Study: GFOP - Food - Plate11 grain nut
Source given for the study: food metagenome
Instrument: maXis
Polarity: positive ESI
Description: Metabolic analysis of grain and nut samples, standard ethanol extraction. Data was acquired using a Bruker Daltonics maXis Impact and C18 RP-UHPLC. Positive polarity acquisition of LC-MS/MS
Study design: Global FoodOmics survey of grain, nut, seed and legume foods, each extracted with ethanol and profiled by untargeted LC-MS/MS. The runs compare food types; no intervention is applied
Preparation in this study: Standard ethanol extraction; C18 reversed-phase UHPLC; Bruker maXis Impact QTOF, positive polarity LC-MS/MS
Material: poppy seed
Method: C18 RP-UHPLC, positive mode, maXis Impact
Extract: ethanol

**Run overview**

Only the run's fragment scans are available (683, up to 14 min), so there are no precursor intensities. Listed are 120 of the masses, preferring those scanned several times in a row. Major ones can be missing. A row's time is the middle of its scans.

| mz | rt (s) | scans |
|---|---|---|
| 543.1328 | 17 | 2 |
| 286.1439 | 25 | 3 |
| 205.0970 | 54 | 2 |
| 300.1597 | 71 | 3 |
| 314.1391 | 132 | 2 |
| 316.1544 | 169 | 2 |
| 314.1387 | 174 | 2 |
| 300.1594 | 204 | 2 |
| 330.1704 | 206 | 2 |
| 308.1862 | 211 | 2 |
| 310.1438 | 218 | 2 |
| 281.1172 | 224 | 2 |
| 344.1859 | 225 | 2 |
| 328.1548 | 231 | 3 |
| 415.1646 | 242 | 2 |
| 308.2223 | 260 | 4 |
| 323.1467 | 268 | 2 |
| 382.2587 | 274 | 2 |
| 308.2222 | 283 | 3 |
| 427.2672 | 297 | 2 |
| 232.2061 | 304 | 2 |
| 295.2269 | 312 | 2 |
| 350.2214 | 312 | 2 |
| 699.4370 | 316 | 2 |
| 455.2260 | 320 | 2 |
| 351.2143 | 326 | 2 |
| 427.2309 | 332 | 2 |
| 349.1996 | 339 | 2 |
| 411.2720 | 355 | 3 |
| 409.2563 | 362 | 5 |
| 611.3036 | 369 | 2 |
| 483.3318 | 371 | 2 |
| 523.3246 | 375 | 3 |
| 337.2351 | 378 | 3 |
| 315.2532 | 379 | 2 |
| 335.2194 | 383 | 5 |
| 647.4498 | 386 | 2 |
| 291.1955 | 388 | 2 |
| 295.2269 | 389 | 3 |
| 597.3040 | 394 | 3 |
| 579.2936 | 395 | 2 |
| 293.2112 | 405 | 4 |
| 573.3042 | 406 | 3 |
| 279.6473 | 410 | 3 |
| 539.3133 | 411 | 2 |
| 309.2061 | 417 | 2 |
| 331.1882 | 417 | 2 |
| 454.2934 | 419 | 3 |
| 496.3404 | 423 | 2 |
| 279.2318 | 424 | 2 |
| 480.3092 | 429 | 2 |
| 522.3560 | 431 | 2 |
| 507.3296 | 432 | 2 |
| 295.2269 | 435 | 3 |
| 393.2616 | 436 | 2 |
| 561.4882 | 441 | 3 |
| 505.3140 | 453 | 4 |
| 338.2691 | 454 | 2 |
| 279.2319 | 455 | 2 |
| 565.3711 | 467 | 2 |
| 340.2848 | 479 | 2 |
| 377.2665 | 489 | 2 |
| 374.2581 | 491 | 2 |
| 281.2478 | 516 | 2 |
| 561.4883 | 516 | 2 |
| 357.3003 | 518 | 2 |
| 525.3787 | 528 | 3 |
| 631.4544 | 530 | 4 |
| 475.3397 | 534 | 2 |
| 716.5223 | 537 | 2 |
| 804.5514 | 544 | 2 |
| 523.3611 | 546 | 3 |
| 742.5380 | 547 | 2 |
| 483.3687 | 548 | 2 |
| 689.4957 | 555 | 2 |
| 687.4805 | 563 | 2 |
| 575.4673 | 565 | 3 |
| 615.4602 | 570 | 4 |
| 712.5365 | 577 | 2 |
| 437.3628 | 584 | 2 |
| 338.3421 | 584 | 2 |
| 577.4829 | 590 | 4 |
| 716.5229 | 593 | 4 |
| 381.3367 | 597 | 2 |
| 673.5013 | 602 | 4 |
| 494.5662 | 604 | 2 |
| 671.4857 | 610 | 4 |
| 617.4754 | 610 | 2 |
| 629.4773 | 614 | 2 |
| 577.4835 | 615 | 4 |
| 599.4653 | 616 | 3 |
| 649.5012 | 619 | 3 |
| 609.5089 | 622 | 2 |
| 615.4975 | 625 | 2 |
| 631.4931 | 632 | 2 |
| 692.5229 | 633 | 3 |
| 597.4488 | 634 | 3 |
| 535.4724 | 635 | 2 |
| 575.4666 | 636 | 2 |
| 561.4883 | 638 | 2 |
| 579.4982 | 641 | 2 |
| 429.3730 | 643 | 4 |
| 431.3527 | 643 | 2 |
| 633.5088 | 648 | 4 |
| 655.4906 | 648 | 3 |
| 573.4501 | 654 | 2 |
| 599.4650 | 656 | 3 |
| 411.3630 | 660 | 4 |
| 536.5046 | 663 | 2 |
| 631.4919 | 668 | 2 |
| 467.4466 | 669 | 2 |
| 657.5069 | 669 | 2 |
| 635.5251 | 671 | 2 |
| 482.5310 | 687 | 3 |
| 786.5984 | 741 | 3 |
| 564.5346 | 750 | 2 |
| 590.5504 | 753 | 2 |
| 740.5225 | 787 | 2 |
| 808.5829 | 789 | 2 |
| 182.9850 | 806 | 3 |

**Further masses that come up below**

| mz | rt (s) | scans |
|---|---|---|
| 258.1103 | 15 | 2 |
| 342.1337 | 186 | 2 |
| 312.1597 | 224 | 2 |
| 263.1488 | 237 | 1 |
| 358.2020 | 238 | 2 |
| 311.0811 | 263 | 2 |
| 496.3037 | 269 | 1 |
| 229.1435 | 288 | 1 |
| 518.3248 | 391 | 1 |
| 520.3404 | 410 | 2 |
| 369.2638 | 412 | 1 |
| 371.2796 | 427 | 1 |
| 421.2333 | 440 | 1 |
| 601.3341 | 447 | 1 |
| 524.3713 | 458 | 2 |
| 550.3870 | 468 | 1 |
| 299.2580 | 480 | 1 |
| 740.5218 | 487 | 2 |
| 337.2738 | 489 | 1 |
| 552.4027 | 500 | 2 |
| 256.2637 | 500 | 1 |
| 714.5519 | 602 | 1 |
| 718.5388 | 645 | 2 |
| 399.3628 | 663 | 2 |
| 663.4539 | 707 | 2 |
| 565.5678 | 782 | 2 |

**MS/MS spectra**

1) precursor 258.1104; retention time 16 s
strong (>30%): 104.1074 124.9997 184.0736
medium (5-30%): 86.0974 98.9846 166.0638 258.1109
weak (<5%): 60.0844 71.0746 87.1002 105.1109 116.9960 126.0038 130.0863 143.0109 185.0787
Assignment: C8H20NO6P, seen as [M+H]+. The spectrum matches Glycero-3-phosphocholine, C[N+](C)(C)CCOP(=O)([O-])OCC(O)CO (MSI level 2).
Peak formulas, by exact mass: 86.0974 C5H12N+; 98.9846 H4O4P+; 104.1074 C5H14NO+ choline; 124.9997 C2H6O4P+; 166.0638 C5H13NO3P+ (piece *P(=O)([O-])OCC[N+](C)(C)C); 184.0736 C5H15NO4P+ phosphocholine head group; 258.1109 C8H21NO6P+ precursor

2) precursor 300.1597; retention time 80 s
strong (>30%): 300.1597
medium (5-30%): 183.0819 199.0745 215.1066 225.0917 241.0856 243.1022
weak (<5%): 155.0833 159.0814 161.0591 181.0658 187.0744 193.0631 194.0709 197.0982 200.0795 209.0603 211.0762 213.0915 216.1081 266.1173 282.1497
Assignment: Codeine, C18H21NO3, [M+H]+, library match (level 2). SMILES c12c(OC)ccc3c1C14CCN(C)C(C3)C1C=CC(O)C4O2.
Peak formulas, by exact mass: 159.0814 C11H11O+; 181.0658 C13H9O+; 183.0819 C13H11O+; 211.0762 C14H11O2+ (C4H11NO lost); 213.0915 C14H13O2+ (C4H9NO lost); 215.1066 C14H15O2+ (C4H7NO lost); 225.0917 C15H13O2+ (C3H9NO lost); 241.0856 C15H13O3+ (C3H9N lost); 243.1022 C15H15O3+ (C3H7N lost); 266.1173 C17H16NO2+; 282.1497 C18H20NO2+ (H2O lost); 300.1597 C18H22NO3+ precursor

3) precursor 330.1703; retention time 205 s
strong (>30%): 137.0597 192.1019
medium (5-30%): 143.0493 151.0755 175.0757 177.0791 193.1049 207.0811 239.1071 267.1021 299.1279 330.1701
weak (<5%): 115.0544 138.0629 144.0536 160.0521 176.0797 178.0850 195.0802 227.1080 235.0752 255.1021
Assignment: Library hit: Reticuline; C19H23NO4; [M+H]+; COc1ccc(CC2c3cc(O)c(OC)cc3CCN2C)cc1O.
Peak formulas, by exact mass: 115.0544 C9H7+; 137.0597 C8H9O2+ (piece *Cc1ccc(OC)c(O)c1); 143.0493 C10H7O+; 151.0755 C9H11O2+; 175.0757 C11H11O2+; 192.1019 C11H14NO2+ (piece *C1c2cc(O)c(OC)cc2CCN1C); 195.0802 C14H11O+; 227.1080 C15H15O2+; 235.0752 C16H11O2+; 239.1071 C16H15O2+ (C3H9NO2 lost); 255.1021 C16H15O3+ (C3H9NO lost); 267.1021 C17H15O3+; 299.1279 C18H19O4+ (CH5N lost); 330.1701 C19H24NO4+ precursor

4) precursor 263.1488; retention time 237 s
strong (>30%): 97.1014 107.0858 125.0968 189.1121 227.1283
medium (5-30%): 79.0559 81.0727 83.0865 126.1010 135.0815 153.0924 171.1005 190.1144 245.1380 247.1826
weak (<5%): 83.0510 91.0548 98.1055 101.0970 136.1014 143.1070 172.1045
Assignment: Probably MG 9:1;O2, C12H22O6, as [M+H]+. Confidence 0.76.
Peak formulas, by exact mass: 83.0865 C6H11+; 97.1014 C7H13+; 101.0970 C6H13O+; 107.0858 C8H11+; 125.0968 C8H13O+; 135.0815 C9H11O+; 143.1070 C8H15O2+; 153.0924 C9H13O2+; 189.1121 C9H17O4+ (C3H6O2 lost); 227.1283 C12H19O4+ (2 H2O lost)

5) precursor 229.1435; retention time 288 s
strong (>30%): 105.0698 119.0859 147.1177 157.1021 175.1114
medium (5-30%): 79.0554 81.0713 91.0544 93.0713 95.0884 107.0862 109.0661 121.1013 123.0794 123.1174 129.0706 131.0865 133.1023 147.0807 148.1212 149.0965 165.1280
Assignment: C12H20O4, [M+H]+: FA 12:2;O2 or an isomer (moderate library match).
Peak formulas, by exact mass: 79.0554 C6H7+; 91.0544 C7H7+; 105.0698 C8H9+; 107.0862 C8H11+; 119.0859 C9H11+; 121.1013 C9H13+; 123.1174 C9H15+; 129.0706 C10H9+; 133.1023 C10H13+; 147.1177 C11H15+; 157.1021 C12H13+; 165.1280 C11H17O+ (CH2O2 + H2O lost); 175.1114 C12H15O+ (3 H2O lost)

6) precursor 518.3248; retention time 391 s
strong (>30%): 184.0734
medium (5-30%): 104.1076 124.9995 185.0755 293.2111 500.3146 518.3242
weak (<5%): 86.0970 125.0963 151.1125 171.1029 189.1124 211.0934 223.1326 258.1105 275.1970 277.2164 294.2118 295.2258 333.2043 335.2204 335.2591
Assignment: Lipid: LPC 18:3 (C26H48NO7P, [M+H]+). The chain is known only by its carbons and double bonds.
Peak formulas, by exact mass: 104.1076 C5H14NO+; 124.9995 C2H6O4P+; 125.0963 C8H13O+; 184.0734 C5H15NO4P+; 293.2111 C18H29O3+; 500.3146 C26H47NO6P+ (H2O lost); 518.3242 C26H49NO7P+ precursor

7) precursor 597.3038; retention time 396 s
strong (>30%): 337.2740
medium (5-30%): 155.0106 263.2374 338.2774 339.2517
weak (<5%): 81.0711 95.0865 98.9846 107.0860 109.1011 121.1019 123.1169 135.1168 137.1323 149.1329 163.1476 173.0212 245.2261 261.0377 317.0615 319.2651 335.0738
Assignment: Tentatively the lipid LPI 18:2 (C27H49O12P, [M+H]+). Confidence 0.67.
Peak formulas, by exact mass: 98.9846 H4O4P+; 155.0106 C3H8O5P+; 173.0212 C3H10O6P+; 261.0377 C6H14O9P+; 263.2374 C18H31O+; 335.0738 C9H20O11P+; 337.2740 C21H37O3+

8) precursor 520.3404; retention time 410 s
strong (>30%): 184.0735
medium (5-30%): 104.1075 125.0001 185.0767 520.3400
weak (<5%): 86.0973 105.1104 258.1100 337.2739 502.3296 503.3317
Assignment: Lipid: LPC 18:2 (C26H50NO7P, [M+H]+).
Peak formulas, by exact mass: 104.1075 C5H14NO+; 125.0001 C2H6O4P+; 184.0735 C5H15NO4P+; 502.3296 C26H49NO6P+ (H2O lost); 520.3400 C26H51NO7P+ precursor

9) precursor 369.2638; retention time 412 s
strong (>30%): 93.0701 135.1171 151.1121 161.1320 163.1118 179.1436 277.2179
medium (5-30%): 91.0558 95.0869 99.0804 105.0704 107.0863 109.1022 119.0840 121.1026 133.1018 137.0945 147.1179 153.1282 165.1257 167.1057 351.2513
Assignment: Tentatively the lipid MG 18:3;O (C21H36O5, [M+H]+). Confidence 0.69.
Peak formulas, by exact mass: 93.0701 C7H9+; 99.0804 C6H11O+; 105.0704 C8H9+; 107.0863 C8H11+; 109.1022 C8H13+; 133.1018 C10H13+; 135.1171 C10H15+; 147.1179 C11H15+; 151.1121 C10H15O+; 153.1282 C10H17O+; 161.1320 C12H17+; 163.1118 C11H15O+; 179.1436 C12H19O+; 277.2179 C18H29O2+ (C3H8O3 lost)

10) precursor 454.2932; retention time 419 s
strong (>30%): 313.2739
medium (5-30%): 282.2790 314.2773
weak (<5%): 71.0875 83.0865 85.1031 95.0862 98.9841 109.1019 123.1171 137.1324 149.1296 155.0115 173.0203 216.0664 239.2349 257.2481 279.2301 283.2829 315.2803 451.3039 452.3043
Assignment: Fragments are those of a lysophosphatidylethanolamine. Mass fits LPE 16:0, C21H44NO7P, as [M+H]+. Branching and the place of the chain on the backbone are not determined.
Peak formulas, by exact mass: 155.0115 C3H8O5P+; 282.2790 C18H36NO+; 313.2739 C19H37O3+

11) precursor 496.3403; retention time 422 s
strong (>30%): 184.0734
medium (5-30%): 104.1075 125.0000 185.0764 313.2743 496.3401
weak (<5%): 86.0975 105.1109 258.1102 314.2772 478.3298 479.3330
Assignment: lysophosphatidylcholine; LPC 16:0; C24H50NO7P; [M+H]+.
Peak formulas, by exact mass: 86.0975 C5H12N+; 104.1075 C5H14NO+; 125.0000 C2H6O4P+; 184.0734 C5H15NO4P+; 313.2743 C19H37O3+; 478.3298 C24H49NO6P+ (H2O lost); 496.3401 C24H51NO7P+ precursor

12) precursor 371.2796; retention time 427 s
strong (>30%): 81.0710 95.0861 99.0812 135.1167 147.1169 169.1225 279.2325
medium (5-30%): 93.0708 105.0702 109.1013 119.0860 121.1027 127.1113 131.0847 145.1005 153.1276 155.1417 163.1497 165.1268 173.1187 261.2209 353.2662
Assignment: Tentatively the lipid MG 18:2;O (C21H38O5, [M+H]+). Confidence 0.68.
Peak formulas, by exact mass: 81.0710 C6H9+; 93.0708 C7H9+; 95.0861 C7H11+; 99.0812 C6H11O+; 105.0702 C8H9+; 109.1013 C8H13+; 119.0860 C9H11+; 127.1113 C8H15O+; 135.1167 C10H15+; 147.1169 C11H15+; 153.1276 C10H17O+; 165.1268 C11H17O+; 169.1225 C10H17O2+; 279.2325 C18H31O2+ (C3H8O3 lost)

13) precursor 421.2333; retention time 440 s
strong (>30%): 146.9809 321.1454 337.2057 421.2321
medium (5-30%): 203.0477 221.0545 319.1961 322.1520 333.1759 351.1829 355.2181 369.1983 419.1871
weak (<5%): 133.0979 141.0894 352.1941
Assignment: Tentatively Tri(butoxyethyl)phosphate, CCCCOCCOP(=O)(OCCOCCCC)OCCOCCCC (C18H39O7P, [M+Na]+).

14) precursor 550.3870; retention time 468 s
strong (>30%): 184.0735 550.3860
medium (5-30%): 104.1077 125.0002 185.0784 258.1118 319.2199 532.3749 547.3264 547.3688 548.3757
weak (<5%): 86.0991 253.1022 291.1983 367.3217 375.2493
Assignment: LPC 20:1, C28H56NO7P, [M+H]+; lysophosphatidylcholine by its class-specific fragments. Double-bond position and branching are not determined.
Peak formulas, by exact mass: 104.1077 C5H14NO+; 125.0002 C2H6O4P+; 184.0735 C5H15NO4P+; 367.3217 C23H43O3+; 550.3860 C28H57NO7P+ precursor

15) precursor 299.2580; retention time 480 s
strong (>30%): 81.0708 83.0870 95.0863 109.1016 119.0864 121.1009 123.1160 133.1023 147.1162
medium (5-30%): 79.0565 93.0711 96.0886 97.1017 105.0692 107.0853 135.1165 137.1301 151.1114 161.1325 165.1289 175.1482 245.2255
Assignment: Tentatively the lipid FA 18:1;O (C18H34O3, [M+H]+). Confidence 0.51.
Peak formulas, by exact mass: 81.0708 C6H9+; 93.0711 C7H9+; 95.0863 C7H11+; 97.1017 C7H13+; 107.0853 C8H11+; 109.1016 C8H13+; 119.0864 C9H11+; 121.1009 C9H13+; 133.1023 C10H13+; 135.1165 C10H15+; 147.1162 C11H15+; 151.1114 C10H15O+; 161.1325 C12H17+

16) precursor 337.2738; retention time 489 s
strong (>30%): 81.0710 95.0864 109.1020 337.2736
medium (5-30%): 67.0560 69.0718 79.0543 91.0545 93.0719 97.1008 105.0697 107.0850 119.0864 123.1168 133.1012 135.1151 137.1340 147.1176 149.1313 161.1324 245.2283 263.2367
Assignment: Tentatively the lipid MG 18:2 (C21H38O4, [M+H-H2O]+). Confidence 0.57.
Peak formulas, by exact mass: 79.0543 C6H7+; 81.0710 C6H9+; 91.0545 C7H7+; 95.0864 C7H11+; 97.1008 C7H13+; 105.0697 C8H9+; 107.0850 C8H11+; 109.1020 C8H13+; 119.0864 C9H11+; 123.1168 C9H15+; 133.1012 C10H13+; 147.1176 C11H15+; 161.1324 C12H17+; 263.2367 C18H31O+ (C3H6O2 lost); 337.2736 C21H37O3+ precursor

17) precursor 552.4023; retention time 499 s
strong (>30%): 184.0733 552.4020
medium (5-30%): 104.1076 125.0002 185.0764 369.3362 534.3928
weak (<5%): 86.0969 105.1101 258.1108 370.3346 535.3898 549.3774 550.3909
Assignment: LPC 20:0, C28H58NO7P, [M+H]+; lysophosphatidylcholine by its class-specific fragments. The spectrum gives chain length, not branching or attachment site.
Peak formulas, by exact mass: 104.1076 C5H14NO+; 125.0002 C2H6O4P+; 184.0733 C5H15NO4P+; 258.1108 C8H21NO6P+; 369.3362 C23H45O3+; 534.3928 C28H57NO6P+ (H2O lost); 552.4020 C28H59NO7P+ precursor

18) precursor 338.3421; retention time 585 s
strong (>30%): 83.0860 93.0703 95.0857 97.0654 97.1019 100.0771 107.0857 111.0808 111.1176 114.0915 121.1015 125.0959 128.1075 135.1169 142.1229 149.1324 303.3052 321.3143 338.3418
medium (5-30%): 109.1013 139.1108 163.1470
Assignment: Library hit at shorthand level: FA 22:1 amide | C22H43NO | [M+H]+. Double-bond position and branching are not determined.
Peak formulas, by exact mass: 83.0860 C6H11+; 93.0703 C7H9+; 95.0857 C7H11+; 97.0654 C6H9O+; 97.1019 C7H13+; 107.0857 C8H11+; 109.1013 C8H13+; 111.0808 C7H11O+; 111.1176 C8H15+; 114.0915 C6H12NO+; 121.1015 C9H13+; 125.0959 C8H13O+; 128.1075 C7H14NO+; 135.1169 C10H15+; 142.1229 C8H16NO+; 149.1324 C11H17+; 303.3052 C22H39+ (H2O + NH3 lost); 338.3418 C22H44NO+ precursor

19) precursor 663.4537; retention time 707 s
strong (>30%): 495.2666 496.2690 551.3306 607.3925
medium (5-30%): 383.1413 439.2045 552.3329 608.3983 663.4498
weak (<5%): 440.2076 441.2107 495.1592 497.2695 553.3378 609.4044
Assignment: Putatively Tris(2,4-di-tert-butylphenyl)phosphate (C42H63O4P, [M+H]+): CC(C)(C)c1ccc(OP(=O)(Oc2ccc(C(C)(C)C)cc2C(C)(C)C)Oc2ccc(C(C)(C)C)cc2C(C)(C)C)c(C(C)(C)C)c1.
Peak formulas, by exact mass: 383.1413 C22H24O4P+; 439.2045 C26H32O4P+; 495.2666 C30H40O4P+; 551.3306 C34H48O4P+; 607.3925 C38H56O4P+ (C4H8 lost); 663.4498 C42H64O4P+ precursor

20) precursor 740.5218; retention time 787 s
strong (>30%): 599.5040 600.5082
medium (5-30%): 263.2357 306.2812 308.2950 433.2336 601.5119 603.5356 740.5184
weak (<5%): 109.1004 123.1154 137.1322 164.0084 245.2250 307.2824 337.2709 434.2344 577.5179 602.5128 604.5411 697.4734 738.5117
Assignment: Fragments are those of a phosphatidylethanolamine. Mass fits PE 36:4, C41H74NO8P, as [M+H]+.
Peak formulas, by exact mass: 308.2950 C20H38NO+; 599.5040 C39H67O4+; 603.5356 C39H71O4+; 740.5184 C41H75NO8P+ precursor

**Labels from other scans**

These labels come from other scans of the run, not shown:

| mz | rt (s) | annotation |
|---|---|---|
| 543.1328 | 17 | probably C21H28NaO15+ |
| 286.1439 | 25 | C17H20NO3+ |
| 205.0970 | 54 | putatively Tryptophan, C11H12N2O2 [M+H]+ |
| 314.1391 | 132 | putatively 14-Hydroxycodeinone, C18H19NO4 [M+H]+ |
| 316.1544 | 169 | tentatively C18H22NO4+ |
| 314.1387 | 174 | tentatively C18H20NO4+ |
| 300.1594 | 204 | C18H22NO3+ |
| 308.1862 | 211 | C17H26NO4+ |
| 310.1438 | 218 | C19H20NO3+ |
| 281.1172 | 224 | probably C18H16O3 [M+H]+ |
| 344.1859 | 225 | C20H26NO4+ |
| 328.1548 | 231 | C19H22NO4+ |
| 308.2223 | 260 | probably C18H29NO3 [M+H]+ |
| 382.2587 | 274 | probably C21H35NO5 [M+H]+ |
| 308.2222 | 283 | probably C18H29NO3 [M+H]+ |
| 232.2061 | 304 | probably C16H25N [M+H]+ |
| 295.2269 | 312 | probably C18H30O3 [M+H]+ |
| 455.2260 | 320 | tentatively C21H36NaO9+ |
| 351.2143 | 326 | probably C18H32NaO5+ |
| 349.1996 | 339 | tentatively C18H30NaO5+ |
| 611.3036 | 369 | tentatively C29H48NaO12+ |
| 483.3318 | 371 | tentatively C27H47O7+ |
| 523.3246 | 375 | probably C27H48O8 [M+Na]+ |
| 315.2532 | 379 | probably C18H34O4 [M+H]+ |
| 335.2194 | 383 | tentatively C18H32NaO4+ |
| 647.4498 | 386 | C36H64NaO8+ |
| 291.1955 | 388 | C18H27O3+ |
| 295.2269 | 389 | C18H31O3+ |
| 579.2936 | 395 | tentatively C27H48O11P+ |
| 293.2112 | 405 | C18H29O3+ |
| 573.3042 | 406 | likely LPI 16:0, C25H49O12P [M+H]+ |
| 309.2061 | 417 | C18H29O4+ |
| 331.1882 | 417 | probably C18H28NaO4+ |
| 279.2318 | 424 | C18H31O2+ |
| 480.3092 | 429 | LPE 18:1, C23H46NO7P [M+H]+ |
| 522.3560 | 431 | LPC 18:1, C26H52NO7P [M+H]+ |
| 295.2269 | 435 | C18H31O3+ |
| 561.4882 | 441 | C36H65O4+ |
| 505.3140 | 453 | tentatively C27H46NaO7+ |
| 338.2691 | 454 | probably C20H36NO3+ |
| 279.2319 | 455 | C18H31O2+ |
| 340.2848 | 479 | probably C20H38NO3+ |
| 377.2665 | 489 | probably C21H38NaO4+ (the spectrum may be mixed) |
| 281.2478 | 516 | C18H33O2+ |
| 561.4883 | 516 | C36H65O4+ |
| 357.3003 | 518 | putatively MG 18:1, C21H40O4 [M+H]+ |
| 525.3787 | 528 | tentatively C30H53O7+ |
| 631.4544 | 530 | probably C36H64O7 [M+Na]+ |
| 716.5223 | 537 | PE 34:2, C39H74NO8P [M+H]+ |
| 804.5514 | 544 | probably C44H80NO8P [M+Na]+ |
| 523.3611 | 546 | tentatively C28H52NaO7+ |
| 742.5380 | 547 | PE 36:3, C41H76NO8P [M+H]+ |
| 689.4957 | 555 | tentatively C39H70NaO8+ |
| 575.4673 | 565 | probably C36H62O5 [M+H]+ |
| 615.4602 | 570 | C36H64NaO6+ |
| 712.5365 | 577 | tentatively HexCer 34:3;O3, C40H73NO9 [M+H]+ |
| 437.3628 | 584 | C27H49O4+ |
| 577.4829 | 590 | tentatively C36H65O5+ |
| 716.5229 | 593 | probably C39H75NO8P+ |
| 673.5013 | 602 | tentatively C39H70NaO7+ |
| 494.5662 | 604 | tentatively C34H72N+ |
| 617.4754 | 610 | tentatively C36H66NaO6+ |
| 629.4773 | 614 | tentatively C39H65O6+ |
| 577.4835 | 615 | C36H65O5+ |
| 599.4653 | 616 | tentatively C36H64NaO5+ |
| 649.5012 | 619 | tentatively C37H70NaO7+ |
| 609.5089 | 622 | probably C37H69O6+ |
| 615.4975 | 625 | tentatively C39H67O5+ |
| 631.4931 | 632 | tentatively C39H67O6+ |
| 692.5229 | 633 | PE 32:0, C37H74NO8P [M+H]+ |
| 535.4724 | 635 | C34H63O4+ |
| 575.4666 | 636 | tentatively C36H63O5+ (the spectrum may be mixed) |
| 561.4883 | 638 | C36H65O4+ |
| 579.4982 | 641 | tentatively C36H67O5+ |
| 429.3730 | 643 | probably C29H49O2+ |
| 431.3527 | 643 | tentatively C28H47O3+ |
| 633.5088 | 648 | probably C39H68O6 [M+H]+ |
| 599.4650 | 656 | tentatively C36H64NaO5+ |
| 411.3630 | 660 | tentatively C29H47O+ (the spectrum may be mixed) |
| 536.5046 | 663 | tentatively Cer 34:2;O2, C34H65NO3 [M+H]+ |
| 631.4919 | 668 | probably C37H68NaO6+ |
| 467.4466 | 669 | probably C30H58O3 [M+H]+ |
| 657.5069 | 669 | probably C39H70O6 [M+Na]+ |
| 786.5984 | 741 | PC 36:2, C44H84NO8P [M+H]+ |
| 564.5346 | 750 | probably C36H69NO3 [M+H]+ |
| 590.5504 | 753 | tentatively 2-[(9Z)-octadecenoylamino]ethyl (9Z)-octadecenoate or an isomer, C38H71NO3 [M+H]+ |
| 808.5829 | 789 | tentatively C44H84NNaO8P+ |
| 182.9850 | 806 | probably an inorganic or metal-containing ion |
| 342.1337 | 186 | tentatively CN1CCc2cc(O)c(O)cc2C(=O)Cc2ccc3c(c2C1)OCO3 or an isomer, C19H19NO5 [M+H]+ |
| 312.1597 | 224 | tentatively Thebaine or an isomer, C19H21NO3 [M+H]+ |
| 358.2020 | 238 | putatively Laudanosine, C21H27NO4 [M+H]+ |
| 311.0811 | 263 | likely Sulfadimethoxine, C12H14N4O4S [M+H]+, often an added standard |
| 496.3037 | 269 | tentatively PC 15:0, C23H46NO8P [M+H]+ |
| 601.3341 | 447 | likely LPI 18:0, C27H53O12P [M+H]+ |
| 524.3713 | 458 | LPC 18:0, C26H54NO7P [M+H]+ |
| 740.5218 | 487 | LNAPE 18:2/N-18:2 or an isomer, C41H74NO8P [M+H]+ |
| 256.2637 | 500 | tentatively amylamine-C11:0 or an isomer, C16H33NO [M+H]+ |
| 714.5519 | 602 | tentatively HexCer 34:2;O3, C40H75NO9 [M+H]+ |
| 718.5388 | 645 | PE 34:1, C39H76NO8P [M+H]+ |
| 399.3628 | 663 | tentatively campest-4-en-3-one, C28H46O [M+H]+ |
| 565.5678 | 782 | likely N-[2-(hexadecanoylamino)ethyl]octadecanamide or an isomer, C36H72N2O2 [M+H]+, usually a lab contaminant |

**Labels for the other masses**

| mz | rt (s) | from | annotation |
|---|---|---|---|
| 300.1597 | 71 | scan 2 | putatively Codeine, C18H21NO3 [M+H]+ |
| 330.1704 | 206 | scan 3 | putatively Reticuline, C19H23NO4 [M+H]+ |
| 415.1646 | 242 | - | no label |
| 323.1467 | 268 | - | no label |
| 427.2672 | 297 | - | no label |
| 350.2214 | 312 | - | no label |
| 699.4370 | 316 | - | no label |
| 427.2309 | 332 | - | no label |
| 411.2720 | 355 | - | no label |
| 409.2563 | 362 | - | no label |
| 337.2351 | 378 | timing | probably [M+Na]+ of the molecule that gives 315.2532 (C18H34O4) |
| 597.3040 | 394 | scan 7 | tentatively LPI 18:2, C27H49O12P [M+H]+ |
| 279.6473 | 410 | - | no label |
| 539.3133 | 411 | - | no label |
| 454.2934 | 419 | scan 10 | LPE 16:0, C21H44NO7P [M+H]+ |
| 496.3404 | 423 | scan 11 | LPC 16:0, C24H50NO7P [M+H]+ |
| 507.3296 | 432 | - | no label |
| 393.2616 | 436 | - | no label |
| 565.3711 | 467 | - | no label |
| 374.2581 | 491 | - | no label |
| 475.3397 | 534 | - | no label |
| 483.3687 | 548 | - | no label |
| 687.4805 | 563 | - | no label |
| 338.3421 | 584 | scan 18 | putatively FA 22:1 amide, C22H43NO [M+H]+, usually a lab contaminant |
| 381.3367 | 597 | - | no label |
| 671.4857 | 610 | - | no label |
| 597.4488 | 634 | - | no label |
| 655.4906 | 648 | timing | probably [M+Na]+ of the molecule that gives 633.5088 (C39H68O6) |
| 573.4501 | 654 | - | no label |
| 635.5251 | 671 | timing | probably [M+H]+ of the molecule that gives 657.5069 (C39H70O6) |
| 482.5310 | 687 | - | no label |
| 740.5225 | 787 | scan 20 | PE 36:4, C41H74NO8P [M+H]+ |
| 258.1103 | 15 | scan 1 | putatively Glycero-3-phosphocholine, C8H20NO6P [M+H]+ |
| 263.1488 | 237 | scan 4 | likely MG 9:1;O2, C12H22O6 [M+H]+ |
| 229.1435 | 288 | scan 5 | tentatively FA 12:2;O2 or an isomer, C12H20O4 [M+H]+ |
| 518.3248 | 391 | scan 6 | LPC 18:3, C26H48NO7P [M+H]+ |
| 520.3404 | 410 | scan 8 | LPC 18:2, C26H50NO7P [M+H]+ |
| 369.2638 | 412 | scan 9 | tentatively MG 18:3;O, C21H36O5 [M+H]+ |
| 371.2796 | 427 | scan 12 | tentatively MG 18:2;O, C21H38O5 [M+H]+ |
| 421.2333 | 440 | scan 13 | tentatively Tri(butoxyethyl)phosphate, C18H39O7P [M+Na]+, usually a lab contaminant |
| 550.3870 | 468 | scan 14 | LPC 20:1, C28H56NO7P [M+H]+ |
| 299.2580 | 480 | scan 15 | tentatively FA 18:1;O, C18H34O3 [M+H]+ |
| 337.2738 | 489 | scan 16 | tentatively MG 18:2, C21H38O4 [M+H-H2O]+ |
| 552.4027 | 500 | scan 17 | LPC 20:0, C28H58NO7P [M+H]+ |
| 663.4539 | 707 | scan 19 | putatively Tris(2,4-di-tert-butylphenyl)phosphate, C42H63O4P [M+H]+, usually a lab contaminant |

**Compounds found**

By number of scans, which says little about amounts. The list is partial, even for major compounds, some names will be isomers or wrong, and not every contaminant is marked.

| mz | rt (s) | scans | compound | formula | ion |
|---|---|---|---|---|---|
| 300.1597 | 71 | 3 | putatively Codeine | C18H21NO3 | [M+H]+ |
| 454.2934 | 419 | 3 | LPE 16:0 | C21H44NO7P | [M+H]+ |
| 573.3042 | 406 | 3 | likely LPI 16:0 | C25H49O12P | [M+H]+ |
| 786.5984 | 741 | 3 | PC 36:2 | C44H84NO8P | [M+H]+ |
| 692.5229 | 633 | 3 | PE 32:0 | C37H74NO8P | [M+H]+ |
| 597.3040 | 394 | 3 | tentatively LPI 18:2 | C27H49O12P | [M+H]+ |
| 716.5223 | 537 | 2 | PE 34:2 | C39H74NO8P | [M+H]+ |
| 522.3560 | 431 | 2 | LPC 18:1 | C26H52NO7P | [M+H]+ |
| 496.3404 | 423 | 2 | LPC 16:0 | C24H50NO7P | [M+H]+ |
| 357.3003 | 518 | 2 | putatively MG 18:1 | C21H40O4 | [M+H]+ |
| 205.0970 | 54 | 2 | putatively Tryptophan | C11H12N2O2 | [M+H]+ |
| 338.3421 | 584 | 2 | putatively FA 22:1 amide, usually a lab contaminant | C22H43NO | [M+H]+ |
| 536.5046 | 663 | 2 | tentatively Cer 34:2;O2 | C34H65NO3 | [M+H]+ |
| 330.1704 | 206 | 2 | putatively Reticuline | C19H23NO4 | [M+H]+ |
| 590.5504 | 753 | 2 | tentatively 2-[(9Z)-octadecenoylamino]ethyl (9Z)-octadecenoate or an isomer | C38H71NO3 | [M+H]+ |
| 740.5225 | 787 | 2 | PE 36:4 | C41H74NO8P | [M+H]+ |
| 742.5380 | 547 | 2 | PE 36:3 | C41H76NO8P | [M+H]+ |
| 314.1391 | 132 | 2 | putatively 14-Hydroxycodeinone | C18H19NO4 | [M+H]+ |
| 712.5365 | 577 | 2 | tentatively HexCer 34:3;O3 | C40H73NO9 | [M+H]+ |
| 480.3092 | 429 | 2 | LPE 18:1 | C23H46NO7P | [M+H]+ |
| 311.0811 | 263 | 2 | likely Sulfadimethoxine, often an added standard | C12H14N4O4S | [M+H]+ |
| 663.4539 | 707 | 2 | putatively Tris(2,4-di-tert-butylphenyl)phosphate, usually a lab contaminant | C42H63O4P | [M+H]+ |
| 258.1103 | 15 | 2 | putatively Glycero-3-phosphocholine | C8H20NO6P | [M+H]+ |
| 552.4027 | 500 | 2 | LPC 20:0 | C28H58NO7P | [M+H]+ |
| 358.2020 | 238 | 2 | putatively Laudanosine | C21H27NO4 | [M+H]+ |
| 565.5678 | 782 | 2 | likely N-[2-(hexadecanoylamino)ethyl]octadecanamide or an isomer, usually a lab contaminant | C36H72N2O2 | [M+H]+ |
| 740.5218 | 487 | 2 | LNAPE 18:2/N-18:2 or an isomer | C41H74NO8P | [M+H]+ |
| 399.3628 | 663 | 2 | tentatively campest-4-en-3-one | C28H46O | [M+H]+ |
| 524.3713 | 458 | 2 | LPC 18:0 | C26H54NO7P | [M+H]+ |
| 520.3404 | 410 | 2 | LPC 18:2 | C26H50NO7P | [M+H]+ |
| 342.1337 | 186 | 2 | tentatively CN1CCc2cc(O)c(O)cc2C(=O)Cc2ccc3c(c2C1)OCO3 or an isomer | C19H19NO5 | [M+H]+ |
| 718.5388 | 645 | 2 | PE 34:1 | C39H76NO8P | [M+H]+ |
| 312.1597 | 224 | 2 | tentatively Thebaine or an isomer | C19H21NO3 | [M+H]+ |
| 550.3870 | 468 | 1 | LPC 20:1 | C28H56NO7P | [M+H]+ |
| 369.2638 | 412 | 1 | tentatively MG 18:3;O | C21H36O5 | [M+H]+ |
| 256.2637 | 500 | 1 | tentatively amylamine-C11:0 or an isomer | C16H33NO | [M+H]+ |
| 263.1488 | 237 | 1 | likely MG 9:1;O2 | C12H22O6 | [M+H]+ |
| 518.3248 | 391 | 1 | LPC 18:3 | C26H48NO7P | [M+H]+ |
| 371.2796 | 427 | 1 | tentatively MG 18:2;O | C21H38O5 | [M+H]+ |
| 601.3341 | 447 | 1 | likely LPI 18:0 | C27H53O12P | [M+H]+ |
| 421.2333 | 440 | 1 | tentatively Tri(butoxyethyl)phosphate, usually a lab contaminant | C18H39O7P | [M+Na]+ |
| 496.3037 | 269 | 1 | tentatively PC 15:0 | C23H46NO8P | [M+H]+ |
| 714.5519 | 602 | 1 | tentatively HexCer 34:2;O3 | C40H75NO9 | [M+H]+ |
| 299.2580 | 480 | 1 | tentatively FA 18:1;O | C18H34O3 | [M+H]+ |
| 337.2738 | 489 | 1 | tentatively MG 18:2 | C21H38O4 | [M+H-H2O]+ |
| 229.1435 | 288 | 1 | tentatively FA 12:2;O2 or an isomer | C12H20O4 | [M+H]+ |